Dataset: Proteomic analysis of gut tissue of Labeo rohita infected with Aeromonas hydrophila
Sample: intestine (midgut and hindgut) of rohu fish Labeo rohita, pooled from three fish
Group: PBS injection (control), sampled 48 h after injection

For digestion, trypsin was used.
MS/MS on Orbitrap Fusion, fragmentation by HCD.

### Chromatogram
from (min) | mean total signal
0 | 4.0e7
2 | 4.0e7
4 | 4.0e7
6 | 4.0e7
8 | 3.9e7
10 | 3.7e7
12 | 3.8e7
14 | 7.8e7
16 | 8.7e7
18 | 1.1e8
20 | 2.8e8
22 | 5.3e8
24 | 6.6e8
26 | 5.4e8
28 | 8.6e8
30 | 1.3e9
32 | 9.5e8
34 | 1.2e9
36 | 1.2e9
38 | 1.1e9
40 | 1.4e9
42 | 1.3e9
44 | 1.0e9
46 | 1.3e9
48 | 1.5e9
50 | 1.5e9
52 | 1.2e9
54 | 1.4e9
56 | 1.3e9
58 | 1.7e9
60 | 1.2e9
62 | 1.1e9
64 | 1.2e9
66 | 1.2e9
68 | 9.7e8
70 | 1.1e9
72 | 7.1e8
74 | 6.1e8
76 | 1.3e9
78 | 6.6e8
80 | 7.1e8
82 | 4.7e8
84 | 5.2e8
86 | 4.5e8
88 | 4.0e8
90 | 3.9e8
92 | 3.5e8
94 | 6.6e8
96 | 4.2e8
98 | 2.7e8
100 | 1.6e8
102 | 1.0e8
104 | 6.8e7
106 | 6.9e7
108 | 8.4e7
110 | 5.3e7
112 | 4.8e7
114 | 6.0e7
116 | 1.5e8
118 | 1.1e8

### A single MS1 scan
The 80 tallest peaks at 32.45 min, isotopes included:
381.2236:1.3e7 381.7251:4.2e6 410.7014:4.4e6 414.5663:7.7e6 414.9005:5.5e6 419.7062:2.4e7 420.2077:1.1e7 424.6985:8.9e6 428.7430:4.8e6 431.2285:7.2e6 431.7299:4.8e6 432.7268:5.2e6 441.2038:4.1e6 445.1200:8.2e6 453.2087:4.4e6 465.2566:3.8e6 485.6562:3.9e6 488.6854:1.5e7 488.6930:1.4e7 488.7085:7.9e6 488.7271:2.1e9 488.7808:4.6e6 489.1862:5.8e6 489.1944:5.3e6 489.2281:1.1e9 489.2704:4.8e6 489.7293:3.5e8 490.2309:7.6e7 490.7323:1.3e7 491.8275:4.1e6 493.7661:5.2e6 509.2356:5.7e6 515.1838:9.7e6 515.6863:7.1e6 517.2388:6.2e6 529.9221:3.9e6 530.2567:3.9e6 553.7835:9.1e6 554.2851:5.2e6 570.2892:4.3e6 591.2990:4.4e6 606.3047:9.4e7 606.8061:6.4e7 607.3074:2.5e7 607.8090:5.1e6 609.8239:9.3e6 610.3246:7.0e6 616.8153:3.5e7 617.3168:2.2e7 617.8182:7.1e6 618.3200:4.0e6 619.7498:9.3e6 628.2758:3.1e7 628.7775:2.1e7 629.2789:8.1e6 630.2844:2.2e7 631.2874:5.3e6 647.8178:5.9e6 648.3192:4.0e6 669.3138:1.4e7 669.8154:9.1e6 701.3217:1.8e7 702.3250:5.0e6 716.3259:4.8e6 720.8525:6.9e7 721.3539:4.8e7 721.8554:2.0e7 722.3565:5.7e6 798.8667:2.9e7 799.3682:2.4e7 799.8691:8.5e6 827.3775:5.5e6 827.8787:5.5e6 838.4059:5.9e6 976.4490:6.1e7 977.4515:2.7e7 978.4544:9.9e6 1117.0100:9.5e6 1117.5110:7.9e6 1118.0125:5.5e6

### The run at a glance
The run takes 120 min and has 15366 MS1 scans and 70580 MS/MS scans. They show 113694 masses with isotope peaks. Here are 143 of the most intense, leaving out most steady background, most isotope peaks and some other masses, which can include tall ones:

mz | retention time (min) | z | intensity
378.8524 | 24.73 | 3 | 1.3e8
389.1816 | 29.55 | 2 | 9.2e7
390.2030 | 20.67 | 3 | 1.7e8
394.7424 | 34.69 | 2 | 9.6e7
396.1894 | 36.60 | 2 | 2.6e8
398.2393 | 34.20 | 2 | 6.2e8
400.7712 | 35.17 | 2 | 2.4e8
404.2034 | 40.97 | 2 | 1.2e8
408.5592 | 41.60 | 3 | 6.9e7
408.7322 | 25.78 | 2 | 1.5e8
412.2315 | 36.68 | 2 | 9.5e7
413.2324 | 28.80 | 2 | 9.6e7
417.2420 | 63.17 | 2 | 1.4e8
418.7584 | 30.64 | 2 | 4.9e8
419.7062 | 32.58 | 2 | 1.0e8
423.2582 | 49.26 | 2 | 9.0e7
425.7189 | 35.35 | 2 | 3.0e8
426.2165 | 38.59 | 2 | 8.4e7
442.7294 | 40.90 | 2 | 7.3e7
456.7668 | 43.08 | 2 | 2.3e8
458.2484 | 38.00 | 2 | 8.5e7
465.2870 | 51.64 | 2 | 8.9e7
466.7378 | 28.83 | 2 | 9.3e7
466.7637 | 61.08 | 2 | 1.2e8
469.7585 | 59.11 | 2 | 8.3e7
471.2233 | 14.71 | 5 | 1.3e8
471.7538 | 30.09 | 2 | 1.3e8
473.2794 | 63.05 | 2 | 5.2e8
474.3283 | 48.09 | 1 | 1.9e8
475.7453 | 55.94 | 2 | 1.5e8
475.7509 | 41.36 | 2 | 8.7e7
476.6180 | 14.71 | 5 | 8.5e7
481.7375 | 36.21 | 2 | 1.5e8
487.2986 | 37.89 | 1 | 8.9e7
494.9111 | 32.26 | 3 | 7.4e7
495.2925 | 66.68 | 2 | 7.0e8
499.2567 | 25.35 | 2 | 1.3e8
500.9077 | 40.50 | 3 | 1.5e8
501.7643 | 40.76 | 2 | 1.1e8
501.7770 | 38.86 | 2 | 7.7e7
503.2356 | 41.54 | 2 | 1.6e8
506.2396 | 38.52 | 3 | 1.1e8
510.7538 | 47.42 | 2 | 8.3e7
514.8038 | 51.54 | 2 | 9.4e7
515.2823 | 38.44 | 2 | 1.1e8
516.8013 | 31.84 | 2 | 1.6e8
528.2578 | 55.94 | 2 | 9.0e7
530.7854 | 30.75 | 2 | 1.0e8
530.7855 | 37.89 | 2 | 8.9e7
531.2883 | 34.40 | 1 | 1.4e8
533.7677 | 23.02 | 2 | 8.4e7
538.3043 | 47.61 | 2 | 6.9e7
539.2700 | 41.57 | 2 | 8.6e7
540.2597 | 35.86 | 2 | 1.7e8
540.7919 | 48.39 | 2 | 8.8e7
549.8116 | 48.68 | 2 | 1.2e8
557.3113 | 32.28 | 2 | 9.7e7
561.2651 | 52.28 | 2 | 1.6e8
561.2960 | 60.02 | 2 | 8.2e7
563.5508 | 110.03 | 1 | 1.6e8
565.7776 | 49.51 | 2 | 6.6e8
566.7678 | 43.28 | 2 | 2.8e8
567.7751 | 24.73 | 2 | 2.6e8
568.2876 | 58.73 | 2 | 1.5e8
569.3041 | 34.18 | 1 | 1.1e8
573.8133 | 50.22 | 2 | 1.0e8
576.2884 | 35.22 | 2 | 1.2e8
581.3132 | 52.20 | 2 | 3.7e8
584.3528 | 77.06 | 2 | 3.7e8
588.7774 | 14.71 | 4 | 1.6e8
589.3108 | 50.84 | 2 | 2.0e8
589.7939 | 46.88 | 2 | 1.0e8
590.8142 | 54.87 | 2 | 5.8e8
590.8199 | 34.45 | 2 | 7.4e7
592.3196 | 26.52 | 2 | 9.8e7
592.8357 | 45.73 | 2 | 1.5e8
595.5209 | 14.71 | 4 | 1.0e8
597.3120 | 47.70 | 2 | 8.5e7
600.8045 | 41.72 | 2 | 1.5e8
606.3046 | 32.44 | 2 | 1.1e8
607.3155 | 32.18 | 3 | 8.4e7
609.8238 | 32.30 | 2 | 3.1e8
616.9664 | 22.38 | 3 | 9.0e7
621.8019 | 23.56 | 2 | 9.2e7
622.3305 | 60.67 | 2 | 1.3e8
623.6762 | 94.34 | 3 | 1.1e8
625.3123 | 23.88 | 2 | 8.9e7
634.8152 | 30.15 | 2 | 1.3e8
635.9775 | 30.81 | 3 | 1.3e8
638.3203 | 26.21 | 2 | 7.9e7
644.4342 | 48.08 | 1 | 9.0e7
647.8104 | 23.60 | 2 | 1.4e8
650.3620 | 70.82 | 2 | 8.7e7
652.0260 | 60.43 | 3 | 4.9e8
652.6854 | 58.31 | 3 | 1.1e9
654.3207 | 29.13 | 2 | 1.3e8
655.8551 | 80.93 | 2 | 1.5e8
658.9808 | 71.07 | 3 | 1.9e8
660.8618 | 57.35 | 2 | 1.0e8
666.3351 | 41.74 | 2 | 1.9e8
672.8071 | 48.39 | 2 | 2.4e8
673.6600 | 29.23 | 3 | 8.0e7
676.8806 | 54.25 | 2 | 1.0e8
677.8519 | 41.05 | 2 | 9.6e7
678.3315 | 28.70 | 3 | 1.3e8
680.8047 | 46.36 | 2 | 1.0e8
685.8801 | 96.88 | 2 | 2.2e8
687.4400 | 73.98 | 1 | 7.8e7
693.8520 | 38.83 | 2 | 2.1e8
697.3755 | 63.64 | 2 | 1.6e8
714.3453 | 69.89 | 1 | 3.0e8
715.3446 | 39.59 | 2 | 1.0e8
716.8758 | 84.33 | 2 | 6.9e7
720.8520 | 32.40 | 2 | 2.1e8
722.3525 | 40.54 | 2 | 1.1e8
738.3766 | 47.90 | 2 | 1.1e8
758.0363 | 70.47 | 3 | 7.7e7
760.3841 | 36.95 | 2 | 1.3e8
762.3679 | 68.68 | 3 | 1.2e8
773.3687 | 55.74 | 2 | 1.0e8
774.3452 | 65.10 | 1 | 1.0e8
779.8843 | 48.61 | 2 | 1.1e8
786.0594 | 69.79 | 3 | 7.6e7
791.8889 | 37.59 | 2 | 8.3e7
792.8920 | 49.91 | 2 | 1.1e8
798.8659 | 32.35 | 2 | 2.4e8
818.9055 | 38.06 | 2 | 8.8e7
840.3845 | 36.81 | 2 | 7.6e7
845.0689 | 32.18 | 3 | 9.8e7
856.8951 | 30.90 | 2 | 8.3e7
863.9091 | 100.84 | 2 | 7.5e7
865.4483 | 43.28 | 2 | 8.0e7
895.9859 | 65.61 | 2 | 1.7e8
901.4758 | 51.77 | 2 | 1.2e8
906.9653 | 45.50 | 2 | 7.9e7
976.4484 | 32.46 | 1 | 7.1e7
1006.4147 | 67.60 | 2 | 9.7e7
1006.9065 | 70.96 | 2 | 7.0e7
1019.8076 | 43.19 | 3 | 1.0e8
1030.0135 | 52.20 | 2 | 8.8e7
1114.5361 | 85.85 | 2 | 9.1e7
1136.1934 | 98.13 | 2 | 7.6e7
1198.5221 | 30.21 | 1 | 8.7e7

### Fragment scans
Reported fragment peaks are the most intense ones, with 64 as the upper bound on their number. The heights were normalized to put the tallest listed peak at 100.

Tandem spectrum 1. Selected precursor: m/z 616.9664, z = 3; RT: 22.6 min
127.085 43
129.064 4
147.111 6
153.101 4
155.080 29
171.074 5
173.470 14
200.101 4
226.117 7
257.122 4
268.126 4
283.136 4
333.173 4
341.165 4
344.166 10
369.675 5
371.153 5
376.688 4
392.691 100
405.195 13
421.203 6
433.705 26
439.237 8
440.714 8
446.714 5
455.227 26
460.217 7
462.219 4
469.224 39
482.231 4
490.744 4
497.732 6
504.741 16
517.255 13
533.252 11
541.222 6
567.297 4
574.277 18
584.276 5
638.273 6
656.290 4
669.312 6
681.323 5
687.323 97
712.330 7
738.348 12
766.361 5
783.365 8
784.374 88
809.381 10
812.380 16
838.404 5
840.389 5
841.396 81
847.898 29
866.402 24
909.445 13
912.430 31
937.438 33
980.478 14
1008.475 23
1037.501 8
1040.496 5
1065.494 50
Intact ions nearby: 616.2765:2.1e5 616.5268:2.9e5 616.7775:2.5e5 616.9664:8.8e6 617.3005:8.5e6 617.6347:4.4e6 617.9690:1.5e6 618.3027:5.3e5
Peak assignments:
mz,ion
147.11,y1 +K
333.17,y3 +GE
517.26,y5 +PS
574.28,y6 +G
687.32,y7 +P[Oxidation]
344.17,y7²⁺
784.37,y8 +P
392.69,y8²⁺
841.40,y9 +G
421.20,y9²⁺
912.43,y10 +A
1040.50,y12 +GA
812.38,y18²⁺
847.90,y19²⁺ +A
155.08,b2 +GP
226.12,b3 +A
283.14,b4 +G
439.24,b5 +R
738.35,b8 +P[Oxidation]GE
369.68,b8²⁺
809.38,b9 +A
405.20,b9²⁺
866.40,b10 +G
433.71,b10²⁺
937.44,b11 +A
469.22,b11²⁺
1008.48,b12 +A
504.74,b12²⁺
1065.49,b13 +G
533.25,b13²⁺
669.31,y7-H2O
766.36,y8-H2O
460.22,b11-H2O²⁺
127.09,a2
838.40,a10
909.45,a11
980.48,a12
1037.50,a13
129.06,int. AG
171.07,int. P[Oxidation]G
200.10,int. AGA
257.12,int. GAAG
268.13,int. GPP[Oxidation]
371.15,int. P[Oxidation]GEA
541.22,int. P[Oxidation]GPSGE
Proposed sequence: GPAGRP[Oxidation]GEAGAAGPP[Oxidation]GPSGEK 70%

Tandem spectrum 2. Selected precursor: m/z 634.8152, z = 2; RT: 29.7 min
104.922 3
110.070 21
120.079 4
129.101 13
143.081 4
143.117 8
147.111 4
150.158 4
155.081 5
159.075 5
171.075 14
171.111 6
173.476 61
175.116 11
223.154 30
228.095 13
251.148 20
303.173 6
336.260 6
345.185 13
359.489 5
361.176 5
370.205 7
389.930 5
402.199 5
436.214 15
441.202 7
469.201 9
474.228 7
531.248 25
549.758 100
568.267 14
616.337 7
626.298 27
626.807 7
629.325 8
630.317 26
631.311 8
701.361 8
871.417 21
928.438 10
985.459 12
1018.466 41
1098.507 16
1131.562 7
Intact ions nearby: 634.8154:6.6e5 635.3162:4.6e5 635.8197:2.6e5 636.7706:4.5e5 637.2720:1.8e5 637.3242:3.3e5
Peak assignments:
mz,ion
175.12,y1 +R
303.17,y2 +Q
616.34,y5 +LAE
474.23,y8²⁺ +ESD
1018.47,y9 +A
1131.56,y10 +I
251.15,b2 +HI
223.15,a2
626.30,precursor-NH3²⁺
110.07,imm. H
Proposed sequence: HIAESDLAEQR 99%

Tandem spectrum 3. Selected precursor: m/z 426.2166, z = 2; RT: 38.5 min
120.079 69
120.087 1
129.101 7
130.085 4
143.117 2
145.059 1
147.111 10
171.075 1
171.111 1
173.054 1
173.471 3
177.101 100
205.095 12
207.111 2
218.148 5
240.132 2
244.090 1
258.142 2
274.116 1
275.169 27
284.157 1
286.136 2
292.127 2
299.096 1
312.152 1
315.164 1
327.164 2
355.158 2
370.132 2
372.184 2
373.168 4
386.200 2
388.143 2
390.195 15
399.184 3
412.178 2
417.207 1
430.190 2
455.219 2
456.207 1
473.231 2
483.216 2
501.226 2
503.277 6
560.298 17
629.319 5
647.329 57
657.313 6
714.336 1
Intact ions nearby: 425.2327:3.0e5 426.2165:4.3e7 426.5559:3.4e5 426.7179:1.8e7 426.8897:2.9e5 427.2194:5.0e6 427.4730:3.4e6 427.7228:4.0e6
Peak assignments:
mz,ion
147.11,y1 +K
218.15,y2 +A
275.17,y3 +G
390.20,y4 +D
503.28,y5 +L
560.30,y6 +G
647.33,y7 +S
205.10,b2 +GF
292.13,b3 +S
129.10,y1-H2O
130.09,y1-NH3
258.14,y3-NH3
372.18,y4-H2O
373.17,y4-NH3
629.32,y7-H2O
315.16,y7-H2O²⁺
274.12,b3-H2O
177.10,a2
417.21,precursor-H2O²⁺
143.12,int. GL-CO
145.06,int. SG
171.11,int. GL
173.05,int. DG
244.09,int. DGA
286.14,int. GLD
120.08,imm. F
Proposed sequence: GFSGLDGAK 99%

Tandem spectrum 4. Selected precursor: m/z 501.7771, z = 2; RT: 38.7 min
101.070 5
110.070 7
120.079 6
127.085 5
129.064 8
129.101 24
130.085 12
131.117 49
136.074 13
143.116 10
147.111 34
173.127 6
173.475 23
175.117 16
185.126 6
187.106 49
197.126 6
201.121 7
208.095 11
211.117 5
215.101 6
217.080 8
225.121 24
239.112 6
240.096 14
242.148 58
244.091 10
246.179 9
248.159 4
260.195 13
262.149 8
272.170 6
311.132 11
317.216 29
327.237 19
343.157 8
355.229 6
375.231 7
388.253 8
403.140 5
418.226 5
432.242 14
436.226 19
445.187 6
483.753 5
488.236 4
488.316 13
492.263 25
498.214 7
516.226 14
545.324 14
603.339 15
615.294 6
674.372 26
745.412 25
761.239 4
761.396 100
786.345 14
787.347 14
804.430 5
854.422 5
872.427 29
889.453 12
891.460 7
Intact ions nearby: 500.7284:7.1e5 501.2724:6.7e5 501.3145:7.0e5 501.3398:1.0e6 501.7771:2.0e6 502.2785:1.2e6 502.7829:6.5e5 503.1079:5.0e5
Peak assignments:
mz,ion
147.11,y1 +K
246.18,y2 +V
317.22,y3 +A
432.24,y4 +D
545.32,y5 +I
674.37,y6 +E
761.40,y7 +S
889.45,y8 +Q
242.15,b2 +LQ
129.10,y1-H2O
130.09,y1-NH3
872.43,y8-NH3
436.23,y8-H2O²⁺
225.12,b2-NH3
445.19,int. SEID
101.07,imm. Q
Proposed sequence: LQSEIDAVK 99%

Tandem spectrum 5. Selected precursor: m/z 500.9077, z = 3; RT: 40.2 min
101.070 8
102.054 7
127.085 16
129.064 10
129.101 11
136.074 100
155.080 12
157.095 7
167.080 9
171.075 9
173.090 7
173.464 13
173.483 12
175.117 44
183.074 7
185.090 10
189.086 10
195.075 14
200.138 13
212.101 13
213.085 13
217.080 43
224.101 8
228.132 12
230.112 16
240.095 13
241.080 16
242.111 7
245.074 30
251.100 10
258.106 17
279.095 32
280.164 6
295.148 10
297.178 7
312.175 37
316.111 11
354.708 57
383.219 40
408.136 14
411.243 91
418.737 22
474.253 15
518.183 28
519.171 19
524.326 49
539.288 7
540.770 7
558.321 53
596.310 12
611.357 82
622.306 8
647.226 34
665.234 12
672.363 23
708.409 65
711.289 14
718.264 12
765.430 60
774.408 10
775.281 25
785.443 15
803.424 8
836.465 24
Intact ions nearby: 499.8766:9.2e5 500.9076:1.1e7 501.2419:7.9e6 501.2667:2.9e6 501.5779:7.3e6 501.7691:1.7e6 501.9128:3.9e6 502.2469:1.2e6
Peak assignments:
mz,ion
175.12,y1 +R
312.18,y2 +H
411.24,y3 +V
524.33,y4 +I
611.36,y5 +S
708.41,y6 +P
354.71,y6²⁺
765.43,y7 +G
383.22,y7²⁺
836.47,y8 +A
418.74,y8²⁺
540.77,y10²⁺ +DE
622.31,y11²⁺ +Y
258.11,b2 +QE
665.23,b5 +YDE
295.15,y2-NH3
297.18,y5-H2O²⁺
474.25,y9-H2O²⁺
240.10,b2-H2O
241.08,b2-NH3
518.18,b4-H2O
519.17,b4-NH3
647.23,b5-H2O
718.26,b6-H2O
775.28,b7-H2O
101.07,a1
230.11,a2
127.09,int. GP-CO
129.06,int. AG
155.08,int. GP
157.10,int. PS-CO
167.08,int. PS-H2O
185.09,int. PS
217.08,int. DE-CO
224.10,int. GPS-H2O
242.11,int. GPS
245.07,int. DE
251.10,int. YD-CO
279.10,int. YD
316.11,int. DEA
408.14,int. EYD
102.05,imm. E
136.07,imm. Y
Proposed sequence: QEYDEAGPSIVHR 99%

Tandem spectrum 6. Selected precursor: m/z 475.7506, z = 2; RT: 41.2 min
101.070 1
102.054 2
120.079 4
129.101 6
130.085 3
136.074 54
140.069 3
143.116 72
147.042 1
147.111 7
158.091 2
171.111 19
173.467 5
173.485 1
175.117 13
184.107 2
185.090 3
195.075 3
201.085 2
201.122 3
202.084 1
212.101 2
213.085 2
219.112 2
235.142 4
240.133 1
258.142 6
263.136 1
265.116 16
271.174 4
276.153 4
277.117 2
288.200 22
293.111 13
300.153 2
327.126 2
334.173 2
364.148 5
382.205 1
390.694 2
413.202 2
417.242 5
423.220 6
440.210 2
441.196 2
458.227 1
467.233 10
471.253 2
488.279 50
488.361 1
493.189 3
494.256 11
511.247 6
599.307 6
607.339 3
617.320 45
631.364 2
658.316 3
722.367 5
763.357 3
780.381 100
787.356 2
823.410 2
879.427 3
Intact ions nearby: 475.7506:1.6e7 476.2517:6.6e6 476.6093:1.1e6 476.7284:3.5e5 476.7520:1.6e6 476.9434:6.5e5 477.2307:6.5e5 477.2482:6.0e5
Peak assignments:
mz,ion
175.12,y1 +R
288.20,y2 +L
417.24,y3 +E
488.28,y4 +A
617.32,y5 +E
780.38,y6 +Y
390.69,y6²⁺
171.11,b2 +AV
334.17,b3 +Y
158.09,y1-NH3
271.17,y2-NH3
471.25,y4-NH3
599.31,y5-H2O
763.36,y6-NH3
143.12,a2
467.23,precursor-NH3²⁺
201.09,int. EA
235.14,int. VY-CO
263.14,int. VY
265.12,int. YE-CO
293.11,int. YE
364.15,int. YEA
493.19,int. YEAE
102.05,imm. E
136.07,imm. Y
Proposed sequence: AVYEAELR 99%
Likely also present: QTDLAFEK, 2+, precursor 476.24. Ions: y1 147.11, y2 276.15, y3 423.22, y4 494.26, y5 607.34, y6 722.37, y7 823.41

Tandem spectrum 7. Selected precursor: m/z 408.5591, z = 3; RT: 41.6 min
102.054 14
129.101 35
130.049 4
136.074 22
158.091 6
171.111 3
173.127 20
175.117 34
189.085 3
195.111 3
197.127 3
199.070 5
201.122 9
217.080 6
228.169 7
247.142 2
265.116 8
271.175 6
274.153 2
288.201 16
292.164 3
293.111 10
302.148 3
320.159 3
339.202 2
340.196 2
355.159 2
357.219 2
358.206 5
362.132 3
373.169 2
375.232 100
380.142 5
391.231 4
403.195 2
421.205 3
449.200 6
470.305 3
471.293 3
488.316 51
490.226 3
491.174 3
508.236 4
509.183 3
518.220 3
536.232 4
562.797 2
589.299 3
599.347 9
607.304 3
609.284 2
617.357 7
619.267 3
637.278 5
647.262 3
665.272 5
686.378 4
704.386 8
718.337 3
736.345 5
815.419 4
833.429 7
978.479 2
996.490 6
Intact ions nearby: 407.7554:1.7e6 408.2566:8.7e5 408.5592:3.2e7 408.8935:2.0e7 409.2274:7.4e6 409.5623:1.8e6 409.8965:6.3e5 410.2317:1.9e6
Peak assignments:
mz,ion
175.12,y1 +R
288.20,y2 +I
375.23,y3 +S
488.32,y4 +L
617.36,y5 +E
704.39,y6 +S
833.43,y7 +E
996.49,y8 +Y
562.80,y9²⁺ +K
228.17,b2 +VK
391.23,b3 +Y
607.30,b5 +ES
736.35,b6 +E
158.09,y1-NH3
271.18,y2-NH3
357.22,y3-H2O
358.21,y3-NH3
470.31,y4-H2O
471.29,y4-NH3
599.35,y5-H2O
686.38,y6-H2O
815.42,y7-H2O
978.48,y8-H2O
589.30,b5-H2O
718.34,b6-H2O
173.13,int. LS-CO
189.09,int. ES-CO
199.07,int. ES-H2O
201.12,int. LS
217.08,int. ES
265.12,int. YE-CO
292.16,int. KY
293.11,int. YE
362.13,int. YES-H2O
380.14,int. YES
403.20,int. KYE-H2O
421.21,int. KYE
508.24,int. KYES
509.18,int. YESE
102.05,imm. E
136.07,imm. Y
Proposed sequence: VKYESELSIR 99%

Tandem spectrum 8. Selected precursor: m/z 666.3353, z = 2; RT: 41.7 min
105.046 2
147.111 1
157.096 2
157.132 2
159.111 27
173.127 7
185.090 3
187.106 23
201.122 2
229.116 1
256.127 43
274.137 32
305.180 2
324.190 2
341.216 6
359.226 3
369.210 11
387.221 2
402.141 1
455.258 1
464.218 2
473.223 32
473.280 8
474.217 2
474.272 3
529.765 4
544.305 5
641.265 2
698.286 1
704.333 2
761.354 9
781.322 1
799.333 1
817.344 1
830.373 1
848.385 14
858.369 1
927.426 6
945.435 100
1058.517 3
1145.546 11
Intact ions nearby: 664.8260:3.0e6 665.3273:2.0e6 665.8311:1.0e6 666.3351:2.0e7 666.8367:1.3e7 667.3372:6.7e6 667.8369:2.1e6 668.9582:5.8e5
Peak assignments:
mz,ion
147.11,y1 +K
305.18,y3 +GT
544.31,y6 +APA
704.33,y7 +C[Carbamidomethyl]
761.35,y8 +G
848.39,y9 +S
945.44,y10 +P
473.22,y10²⁺
1058.52,y11 +L
529.77,y11²⁺
1145.55,y12 +S
187.11,b2 +SV
274.14,b3 +S
387.22,b4 +L
455.26,y5-H2O
830.37,y9-H2O
927.43,y10-H2O
464.22,y10-H2O²⁺
256.13,b3-H2O
369.21,b4-H2O
159.11,a2
359.23,a4
157.10,int. PS-CO
173.13,int. SL-CO
185.09,int. PS
201.12,int. SL
402.14,int. PSGC[Carbamidomethyl]
Proposed sequence: SVSLPSGC[Carbamidomethyl]APAGTK 99%

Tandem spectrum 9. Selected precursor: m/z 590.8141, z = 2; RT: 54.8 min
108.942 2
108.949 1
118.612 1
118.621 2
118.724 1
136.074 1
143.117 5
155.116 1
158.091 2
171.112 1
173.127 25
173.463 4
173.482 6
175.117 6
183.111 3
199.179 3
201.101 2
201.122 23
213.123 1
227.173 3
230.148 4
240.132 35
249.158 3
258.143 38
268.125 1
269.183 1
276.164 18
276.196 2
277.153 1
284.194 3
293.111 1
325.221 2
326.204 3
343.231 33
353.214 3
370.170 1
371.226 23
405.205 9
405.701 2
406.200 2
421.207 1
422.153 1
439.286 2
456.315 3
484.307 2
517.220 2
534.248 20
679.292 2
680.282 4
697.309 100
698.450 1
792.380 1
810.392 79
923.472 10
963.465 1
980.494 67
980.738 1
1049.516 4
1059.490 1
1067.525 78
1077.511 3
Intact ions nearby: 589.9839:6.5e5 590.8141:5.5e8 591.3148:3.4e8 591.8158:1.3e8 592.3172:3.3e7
Peak assignments:
mz,ion
175.12,y1 +R
276.16,y2 +T
405.21,y3 +E
534.25,y4 +E
697.31,y5 +Y
810.39,y6 +I
405.70,y6²⁺
923.47,y7 +L
980.49,y8 +G
1067.53,y9 +S
201.12,b2 +IS
258.14,b3 +G
371.23,b4 +L
484.31,b5 +I
158.09,y1-NH3
517.22,y4-NH3
679.29,y5-H2O
680.28,y5-NH3
792.38,y6-H2O
963.47,y8-NH3
1049.52,y9-H2O
183.11,b2-H2O
240.13,b3-H2O
353.21,b4-H2O
173.13,a2
230.15,a3
343.23,a4
456.32,a5
143.12,int. GL-CO
171.11,int. GL
199.18,int. LI-CO
227.17,int. LI
249.16,int. IY-CO
277.15,int. IY
284.19,int. GLI
293.11,int. YE
422.15,int. YEE
136.07,imm. Y
Proposed sequence: ISGLIYEETR 70% / ISGLLYEETR 30%
Leucine and isoleucine cannot be told apart here.

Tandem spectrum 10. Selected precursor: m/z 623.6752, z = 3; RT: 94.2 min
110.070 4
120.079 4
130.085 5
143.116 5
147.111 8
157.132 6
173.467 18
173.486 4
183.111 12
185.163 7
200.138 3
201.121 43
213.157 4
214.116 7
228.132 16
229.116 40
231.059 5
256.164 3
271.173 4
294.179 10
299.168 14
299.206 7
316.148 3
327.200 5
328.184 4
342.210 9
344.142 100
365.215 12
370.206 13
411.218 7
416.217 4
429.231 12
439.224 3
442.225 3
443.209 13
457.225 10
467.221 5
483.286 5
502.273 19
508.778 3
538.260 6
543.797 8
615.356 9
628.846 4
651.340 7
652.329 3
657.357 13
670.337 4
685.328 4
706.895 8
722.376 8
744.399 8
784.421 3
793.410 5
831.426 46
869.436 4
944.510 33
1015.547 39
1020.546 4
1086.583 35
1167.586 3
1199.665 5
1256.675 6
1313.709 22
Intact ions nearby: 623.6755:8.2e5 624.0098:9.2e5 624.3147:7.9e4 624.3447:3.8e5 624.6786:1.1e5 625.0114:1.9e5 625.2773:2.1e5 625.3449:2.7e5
Peak assignments:
mz,ion
147.11,y1 +K
294.18,y2 +F
365.22,y3 +A
183.11,y3²⁺
502.27,y4 +H
615.36,y5 +L
744.40,y6 +E
831.43,y7 +S
416.22,y7²⁺
944.51,y8 +L
1015.55,y9 +A
1086.58,y10 +A
543.80,y10²⁺
1199.67,y11 +L
628.85,y12²⁺ +G
1313.71,y13 +G
657.36,y13²⁺
706.90,y14²⁺ +V
229.12,b2 +ID
344.14,b3 +D
457.23,b4 +L
670.34,b7 +VGG
130.09,y1-NH3
652.33,b7-H2O
201.12,a2
316.15,a3
429.23,a4
185.16,int. LV-CO
213.16,int. LV
214.12,int. VGG
228.13,int. GGL
231.06,int. DD
256.16,int. LAA
299.17,int. GGLA
327.20,int. LVGG
328.18,int. DLV
443.21,int. DDLV
467.22,int. SELH
110.07,imm. H
120.08,imm. F
Proposed sequence: IDDLVGGLAALSELHAFK 99%

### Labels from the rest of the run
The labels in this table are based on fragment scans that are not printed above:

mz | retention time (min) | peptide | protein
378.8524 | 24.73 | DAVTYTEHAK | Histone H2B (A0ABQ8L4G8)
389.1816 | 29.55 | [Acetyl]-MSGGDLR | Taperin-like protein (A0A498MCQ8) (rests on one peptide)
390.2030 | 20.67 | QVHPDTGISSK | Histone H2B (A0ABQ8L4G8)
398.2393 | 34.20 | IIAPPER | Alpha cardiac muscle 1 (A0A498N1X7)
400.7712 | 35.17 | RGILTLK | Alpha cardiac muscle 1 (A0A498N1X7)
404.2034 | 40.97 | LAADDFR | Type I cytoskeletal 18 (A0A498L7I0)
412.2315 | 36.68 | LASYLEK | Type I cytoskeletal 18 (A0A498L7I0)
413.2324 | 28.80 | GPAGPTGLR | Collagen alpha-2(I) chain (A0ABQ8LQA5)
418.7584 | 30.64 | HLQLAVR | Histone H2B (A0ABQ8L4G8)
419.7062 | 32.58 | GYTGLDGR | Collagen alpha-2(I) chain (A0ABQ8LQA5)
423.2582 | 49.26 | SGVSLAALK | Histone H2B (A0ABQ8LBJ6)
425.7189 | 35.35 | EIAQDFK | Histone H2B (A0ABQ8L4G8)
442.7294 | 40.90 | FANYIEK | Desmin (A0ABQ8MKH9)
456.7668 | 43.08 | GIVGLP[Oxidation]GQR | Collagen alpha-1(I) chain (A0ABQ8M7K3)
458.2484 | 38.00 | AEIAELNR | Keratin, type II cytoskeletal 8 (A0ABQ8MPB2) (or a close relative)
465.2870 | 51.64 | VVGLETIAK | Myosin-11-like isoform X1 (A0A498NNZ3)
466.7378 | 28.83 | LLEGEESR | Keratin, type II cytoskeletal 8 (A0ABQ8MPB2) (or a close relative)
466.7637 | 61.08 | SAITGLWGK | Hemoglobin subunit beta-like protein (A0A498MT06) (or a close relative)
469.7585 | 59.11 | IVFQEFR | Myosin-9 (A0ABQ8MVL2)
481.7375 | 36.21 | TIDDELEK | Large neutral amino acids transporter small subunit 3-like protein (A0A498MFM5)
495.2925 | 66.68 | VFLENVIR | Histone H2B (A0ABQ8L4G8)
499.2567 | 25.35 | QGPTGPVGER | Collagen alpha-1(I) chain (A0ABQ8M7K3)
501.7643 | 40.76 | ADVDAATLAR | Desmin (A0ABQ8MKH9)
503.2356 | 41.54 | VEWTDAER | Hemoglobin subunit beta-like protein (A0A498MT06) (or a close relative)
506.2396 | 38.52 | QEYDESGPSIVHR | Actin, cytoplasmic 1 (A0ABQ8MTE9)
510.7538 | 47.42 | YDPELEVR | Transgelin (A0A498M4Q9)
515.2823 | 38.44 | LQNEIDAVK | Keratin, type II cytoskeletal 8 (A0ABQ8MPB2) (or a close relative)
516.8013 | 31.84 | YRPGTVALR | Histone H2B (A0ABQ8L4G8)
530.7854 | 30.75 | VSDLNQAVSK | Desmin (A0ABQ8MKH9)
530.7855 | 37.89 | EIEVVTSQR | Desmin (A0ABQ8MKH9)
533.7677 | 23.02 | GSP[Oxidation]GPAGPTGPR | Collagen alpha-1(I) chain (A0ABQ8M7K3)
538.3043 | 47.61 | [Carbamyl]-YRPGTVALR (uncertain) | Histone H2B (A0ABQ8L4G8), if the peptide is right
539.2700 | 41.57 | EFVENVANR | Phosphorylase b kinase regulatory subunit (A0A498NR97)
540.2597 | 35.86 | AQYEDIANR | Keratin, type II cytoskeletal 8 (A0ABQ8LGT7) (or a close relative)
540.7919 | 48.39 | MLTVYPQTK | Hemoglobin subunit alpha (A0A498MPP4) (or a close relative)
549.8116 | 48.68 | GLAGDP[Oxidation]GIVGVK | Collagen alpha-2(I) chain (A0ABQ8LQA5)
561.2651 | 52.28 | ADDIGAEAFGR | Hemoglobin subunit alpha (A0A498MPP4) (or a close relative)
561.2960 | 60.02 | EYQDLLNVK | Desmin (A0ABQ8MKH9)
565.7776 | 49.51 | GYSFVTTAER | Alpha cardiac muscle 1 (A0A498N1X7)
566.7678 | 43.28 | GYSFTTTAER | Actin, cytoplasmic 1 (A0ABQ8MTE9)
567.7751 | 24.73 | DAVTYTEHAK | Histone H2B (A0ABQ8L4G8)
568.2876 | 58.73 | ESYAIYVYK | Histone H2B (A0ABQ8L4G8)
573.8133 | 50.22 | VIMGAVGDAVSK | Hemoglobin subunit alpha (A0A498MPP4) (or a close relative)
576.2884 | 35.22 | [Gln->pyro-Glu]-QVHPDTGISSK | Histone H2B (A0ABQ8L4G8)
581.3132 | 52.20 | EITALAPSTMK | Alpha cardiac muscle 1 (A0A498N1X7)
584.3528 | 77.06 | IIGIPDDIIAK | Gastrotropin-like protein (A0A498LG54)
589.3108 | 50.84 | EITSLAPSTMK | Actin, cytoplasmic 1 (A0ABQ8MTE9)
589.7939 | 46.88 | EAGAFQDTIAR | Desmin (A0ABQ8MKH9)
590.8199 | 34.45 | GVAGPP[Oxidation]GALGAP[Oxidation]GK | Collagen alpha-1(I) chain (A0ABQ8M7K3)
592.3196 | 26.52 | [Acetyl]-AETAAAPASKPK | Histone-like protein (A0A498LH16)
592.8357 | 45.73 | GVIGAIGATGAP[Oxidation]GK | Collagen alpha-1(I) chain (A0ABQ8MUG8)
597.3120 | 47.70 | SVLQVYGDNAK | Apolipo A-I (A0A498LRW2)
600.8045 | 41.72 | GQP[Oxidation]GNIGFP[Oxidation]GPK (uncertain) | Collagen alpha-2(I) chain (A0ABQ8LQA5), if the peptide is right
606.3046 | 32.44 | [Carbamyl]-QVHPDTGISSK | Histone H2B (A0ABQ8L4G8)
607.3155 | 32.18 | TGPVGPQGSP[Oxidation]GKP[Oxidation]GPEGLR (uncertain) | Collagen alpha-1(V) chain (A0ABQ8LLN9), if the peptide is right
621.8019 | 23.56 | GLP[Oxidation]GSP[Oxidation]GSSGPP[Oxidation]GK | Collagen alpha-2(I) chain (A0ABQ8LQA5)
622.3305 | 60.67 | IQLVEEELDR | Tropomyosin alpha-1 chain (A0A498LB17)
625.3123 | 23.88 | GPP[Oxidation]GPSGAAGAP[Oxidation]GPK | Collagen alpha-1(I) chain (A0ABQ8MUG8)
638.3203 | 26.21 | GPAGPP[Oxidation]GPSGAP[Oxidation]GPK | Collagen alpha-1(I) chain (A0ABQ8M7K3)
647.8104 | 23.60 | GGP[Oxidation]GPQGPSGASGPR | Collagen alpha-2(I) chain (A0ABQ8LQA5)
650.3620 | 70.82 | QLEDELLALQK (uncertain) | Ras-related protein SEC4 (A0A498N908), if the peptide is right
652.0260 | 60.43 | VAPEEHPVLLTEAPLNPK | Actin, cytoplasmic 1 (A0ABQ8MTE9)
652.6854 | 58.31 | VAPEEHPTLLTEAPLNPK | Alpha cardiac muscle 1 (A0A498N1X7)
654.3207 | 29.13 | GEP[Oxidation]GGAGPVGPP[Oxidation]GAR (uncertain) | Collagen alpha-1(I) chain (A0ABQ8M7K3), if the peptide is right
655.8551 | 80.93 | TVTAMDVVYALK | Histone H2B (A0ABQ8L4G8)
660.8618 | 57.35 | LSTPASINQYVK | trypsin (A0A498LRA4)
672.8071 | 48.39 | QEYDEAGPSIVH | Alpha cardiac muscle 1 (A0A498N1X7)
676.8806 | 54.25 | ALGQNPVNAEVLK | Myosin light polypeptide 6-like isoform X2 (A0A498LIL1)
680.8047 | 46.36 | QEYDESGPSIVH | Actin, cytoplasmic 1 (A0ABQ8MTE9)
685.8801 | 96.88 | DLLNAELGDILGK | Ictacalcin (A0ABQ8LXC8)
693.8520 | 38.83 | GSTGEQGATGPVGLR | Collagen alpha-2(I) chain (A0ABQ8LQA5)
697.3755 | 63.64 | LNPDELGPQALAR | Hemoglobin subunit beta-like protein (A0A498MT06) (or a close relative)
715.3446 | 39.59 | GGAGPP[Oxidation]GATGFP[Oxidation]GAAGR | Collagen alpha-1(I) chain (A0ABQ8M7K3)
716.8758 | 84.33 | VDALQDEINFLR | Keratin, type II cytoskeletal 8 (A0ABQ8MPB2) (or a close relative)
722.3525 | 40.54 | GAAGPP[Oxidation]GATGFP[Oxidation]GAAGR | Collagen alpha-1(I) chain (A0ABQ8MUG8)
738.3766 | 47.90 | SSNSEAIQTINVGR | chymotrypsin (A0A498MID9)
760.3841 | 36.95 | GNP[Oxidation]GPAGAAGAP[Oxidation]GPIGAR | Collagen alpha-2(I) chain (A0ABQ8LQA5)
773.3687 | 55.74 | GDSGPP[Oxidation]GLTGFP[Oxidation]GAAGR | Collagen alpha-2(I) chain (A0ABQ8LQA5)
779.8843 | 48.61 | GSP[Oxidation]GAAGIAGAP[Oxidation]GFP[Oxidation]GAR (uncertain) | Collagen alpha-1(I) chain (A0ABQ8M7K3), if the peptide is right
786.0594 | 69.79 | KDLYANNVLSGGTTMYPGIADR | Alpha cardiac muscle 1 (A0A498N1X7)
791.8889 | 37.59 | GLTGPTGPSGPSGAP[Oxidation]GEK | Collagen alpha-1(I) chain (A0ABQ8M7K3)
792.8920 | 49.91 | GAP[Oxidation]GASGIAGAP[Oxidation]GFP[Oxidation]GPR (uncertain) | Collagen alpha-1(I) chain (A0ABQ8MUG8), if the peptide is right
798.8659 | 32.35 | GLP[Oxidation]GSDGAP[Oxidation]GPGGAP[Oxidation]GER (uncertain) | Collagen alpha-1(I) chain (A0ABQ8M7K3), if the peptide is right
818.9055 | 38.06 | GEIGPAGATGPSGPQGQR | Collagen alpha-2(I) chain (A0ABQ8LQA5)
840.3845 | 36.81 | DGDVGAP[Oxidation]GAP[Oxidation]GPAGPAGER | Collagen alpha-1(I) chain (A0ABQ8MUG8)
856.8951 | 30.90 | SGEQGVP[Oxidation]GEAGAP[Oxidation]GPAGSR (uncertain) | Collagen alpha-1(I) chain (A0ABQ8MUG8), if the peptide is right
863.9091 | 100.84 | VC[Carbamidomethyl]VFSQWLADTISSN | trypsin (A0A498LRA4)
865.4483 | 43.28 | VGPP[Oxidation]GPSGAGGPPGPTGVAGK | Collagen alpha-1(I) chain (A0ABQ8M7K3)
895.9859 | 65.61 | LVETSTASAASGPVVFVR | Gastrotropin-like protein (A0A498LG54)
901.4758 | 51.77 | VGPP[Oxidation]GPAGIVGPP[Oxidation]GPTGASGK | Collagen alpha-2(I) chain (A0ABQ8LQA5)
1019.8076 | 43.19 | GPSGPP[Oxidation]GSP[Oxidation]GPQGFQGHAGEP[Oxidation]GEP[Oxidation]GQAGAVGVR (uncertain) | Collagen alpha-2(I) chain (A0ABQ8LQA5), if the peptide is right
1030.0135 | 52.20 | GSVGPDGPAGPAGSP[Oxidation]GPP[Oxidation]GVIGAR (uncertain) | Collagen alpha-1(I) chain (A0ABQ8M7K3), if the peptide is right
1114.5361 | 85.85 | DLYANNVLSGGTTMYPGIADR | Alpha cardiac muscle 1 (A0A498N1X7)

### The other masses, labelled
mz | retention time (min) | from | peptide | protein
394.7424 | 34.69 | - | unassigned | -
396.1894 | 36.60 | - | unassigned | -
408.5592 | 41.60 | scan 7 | VKYESELSIR | Type I cytoskeletal 18 (A0A498L7I0)
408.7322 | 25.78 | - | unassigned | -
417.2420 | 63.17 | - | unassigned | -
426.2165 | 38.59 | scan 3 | GFSGLDGAK | Collagen alpha-1(I) chain (A0ABQ8MUG8)
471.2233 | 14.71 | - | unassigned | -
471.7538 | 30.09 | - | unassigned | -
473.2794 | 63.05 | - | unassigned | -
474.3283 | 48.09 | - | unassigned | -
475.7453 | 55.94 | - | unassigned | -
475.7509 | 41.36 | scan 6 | AVYEAELR | Keratin, type II cytoskeletal 8 (A0ABQ8MPB2) (or a close relative)
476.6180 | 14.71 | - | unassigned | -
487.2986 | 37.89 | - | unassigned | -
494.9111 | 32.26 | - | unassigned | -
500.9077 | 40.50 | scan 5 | QEYDEAGPSIVHR | Alpha cardiac muscle 1 (A0A498N1X7)
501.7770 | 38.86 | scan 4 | LQSEIDAVK | Keratin, type II cytoskeletal 8 (A0ABQ8LGT7) (or a close relative)
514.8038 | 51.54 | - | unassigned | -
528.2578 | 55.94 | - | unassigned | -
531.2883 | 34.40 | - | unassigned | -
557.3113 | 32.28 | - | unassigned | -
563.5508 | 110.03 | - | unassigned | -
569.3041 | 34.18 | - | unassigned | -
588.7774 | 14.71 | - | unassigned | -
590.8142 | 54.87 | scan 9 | ISGLIYEETR (I or L uncertain) | Histone H2B (A0ABQ8L4G8)
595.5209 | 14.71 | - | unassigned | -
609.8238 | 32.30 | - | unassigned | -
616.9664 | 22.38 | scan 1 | GPAGRP[Oxidation]GEAGAAGPP[Oxidation]GPSGEK (uncertain) | Collagen alpha-1(I) chain (A0ABQ8M7K3), if the peptide is right
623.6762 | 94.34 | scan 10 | IDDLVGGLAALSELHAFK | Hemoglobin subunit alpha (A0A498MPP4) (or a close relative)
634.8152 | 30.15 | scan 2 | HIAESDLAEQR | Plectin (A0ABQ8LYS5)
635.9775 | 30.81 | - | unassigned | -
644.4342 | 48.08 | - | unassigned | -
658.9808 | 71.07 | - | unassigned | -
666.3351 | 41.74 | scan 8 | SVSLPSGC[Carbamidomethyl]APAGTK | trypsin (A0A498LRA4)
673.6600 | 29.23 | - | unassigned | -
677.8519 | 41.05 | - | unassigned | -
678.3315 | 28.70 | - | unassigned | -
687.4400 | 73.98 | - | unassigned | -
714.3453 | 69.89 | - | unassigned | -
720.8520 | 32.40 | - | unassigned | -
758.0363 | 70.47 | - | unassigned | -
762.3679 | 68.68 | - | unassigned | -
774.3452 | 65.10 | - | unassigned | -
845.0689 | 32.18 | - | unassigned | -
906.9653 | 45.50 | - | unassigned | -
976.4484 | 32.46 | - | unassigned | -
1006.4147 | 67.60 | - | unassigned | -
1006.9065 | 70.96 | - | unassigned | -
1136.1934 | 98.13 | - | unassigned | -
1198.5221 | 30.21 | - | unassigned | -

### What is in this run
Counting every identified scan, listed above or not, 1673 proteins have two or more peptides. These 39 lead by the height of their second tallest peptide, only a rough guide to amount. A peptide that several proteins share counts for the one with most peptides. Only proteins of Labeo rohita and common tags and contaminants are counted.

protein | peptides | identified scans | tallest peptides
Alpha cardiac muscle 1 (ROHU_005639, A0A498N1X7) | 42 | 233 | 2.1e9 1.1e9 7.5e8
Histone H2B (H4Q32_028412, A0ABQ8L4G8) | 35 | 147 | 9.8e8 7.5e8 7.0e8
Actin, cytoplasmic 1 (H4Q32_009896, A0ABQ8MTE9) | 24 | 110 | 4.9e8 2.8e8 2.0e8
Collagen alpha-1(I) chain (H4Q32_017025, A0ABQ8M7K3) | 48 | 132 | 2.5e8 2.4e8 2.3e8
Collagen alpha-2(I) chain (H4Q32_006144, A0ABQ8LQA5) | 41 | 96 | 2.7e8 2.1e8 1.5e8
Gastrotropin-like protein (ROHU_003058, A0A498LG54) | 11 | 42 | 3.7e8 1.7e8 5.9e7
Hemoglobin subunit beta-like protein (ROHU_017594, A0A498MT06) | 12 | 55 | 1.6e8 1.6e8 1.2e8
Keratin, type II cytoskeletal 8 (H4Q32_015947, A0ABQ8LGT7) | 47 | 106 | 1.7e8 1.4e8 7.7e7
Collagen alpha-1(I) chain (H4Q32_010349, A0ABQ8MUG8) | 33 | 59 | 1.5e8 1.1e8 1.1e8
Hemoglobin subunit alpha (ROHU_017595, A0A498MPP4) | 8 | 36 | 1.6e8 1.1e8 1.0e8
Desmin (H4Q32_011882, A0ABQ8MKH9) | 35 | 78 | 1.1e8 1.0e8 1.0e8
trypsin (ROHU_005031, A0A498LRA4) | 10 | 27 | 1.9e8 1.0e8 7.5e7
Type I cytoskeletal 18 (ROHU_030168, A0A498L7I0) | 37 | 81 | 1.2e8 9.5e7 6.9e7
Keratin, type II cytoskeletal 8 (H4Q32_012268, A0ABQ8MPB2) | 31 | 70 | 1.1e8 9.3e7 8.7e7
Myosin light polypeptide 6-like isoform X2 (ROHU_011726, A0A498LIL1) | 13 | 27 | 1.0e8 8.9e7 3.8e7
Elongation factor 1-alpha (ROHU_020751, A0A498N372) | 17 | 36 | 8.7e7 6.8e7 4.7e7
Histone-like protein (ROHU_032351, A0A498LH16) | 5 | 7 | 9.8e7 6.8e7 2.9e7
Histone H2B (H4Q32_018121, A0ABQ8LBJ6) | 9 | 17 | 9.0e7 6.4e7 4.3e7
Type I cytoskeletal 13-like protein (ROHU_035635, A0A498LA53) | 39 | 76 | 6.6e7 5.9e7 5.2e7
Tropomyosin alpha-1 chain (ROHU_019143, A0A498LB17) | 22 | 45 | 1.3e8 5.9e7 4.6e7
Myosin-11-like isoform X1 (ROHU_015601, A0A498NNZ3) | 135 | 356 | 8.9e7 5.5e7 5.1e7
ADP ATP translocase 2 (ROHU_032332, A0A498LHT6) | 20 | 41 | 5.6e7 5.3e7 3.1e7
Tryptophan 2,3-dioxygenase (TDO2, A0A498NRY6) | 32 | 74 | 5.4e7 5.2e7 4.9e7
Phosphorylase b kinase regulatory subunit (ROHU_015029, A0A498NR97) | 29 | 55 | 8.6e7 4.5e7 4.1e7
Histone H1 (ROHU_023657, A0A498L675) | 7 | 15 | 6.1e7 4.5e7 3.7e7
chymotrypsin (ROHU_024464, A0A498MID9) | 12 | 34 | 1.1e8 4.2e7 3.4e7
pancreatic elastase (ROHU_002227, A0A498NIE7) | 10 | 29 | 6.8e7 4.2e7 2.2e7
Collagen alpha-3(VI) chain-like protein (ROHU_018803, A0A498NB91) | 100 | 209 | 4.7e7 4.1e7 3.9e7
Transgelin (ROHU_028681, A0A498M4Q9) | 19 | 47 | 8.3e7 3.9e7 3.5e7
Myosin regulatory light polypeptide 9 (ROHU_015016, A0A498NQV2) | 16 | 38 | 5.0e7 3.7e7 3.4e7
ATP synthase subunit alpha (ROHU_004846, A0A498NGM2) | 23 | 42 | 4.0e7 3.5e7 3.4e7
Calmodulin (ROHU_020553, A0A498N206) | 17 | 27 | 4.7e7 3.5e7 2.1e7
Filamin-A-like isoform X2 (ROHU_022969, A0A498MUQ8) | 128 | 235 | 3.8e7 3.3e7 3.1e7
14 kDa apolipo (ROHU_030833, A0A498LXY1) | 10 | 17 | 3.5e7 3.3e7 2.0e7
peptidylprolyl isomerase (ROHU_036535, A0A498N9I9) | 4 | 7 | 3.8e7 3.3e7 1.1e6
Calponin (ROHU_015383, A0A498NNX2) | 13 | 30 | 4.0e7 3.1e7 2.8e7
ATP synthase subunit beta (H4Q32_023731, A0ABQ8MC50) | 26 | 55 | 4.3e7 2.9e7 2.9e7
glyceraldehyde-3-phosphate dehydrogenase (phosphorylating) (ROHU_010880, A0A498LYI7) | 14 | 30 | 4.9e7 2.9e7 1.8e7
Lumican (ROHU_026584, A0A498ML95) | 13 | 20 | 3.2e7 2.7e7 1.8e7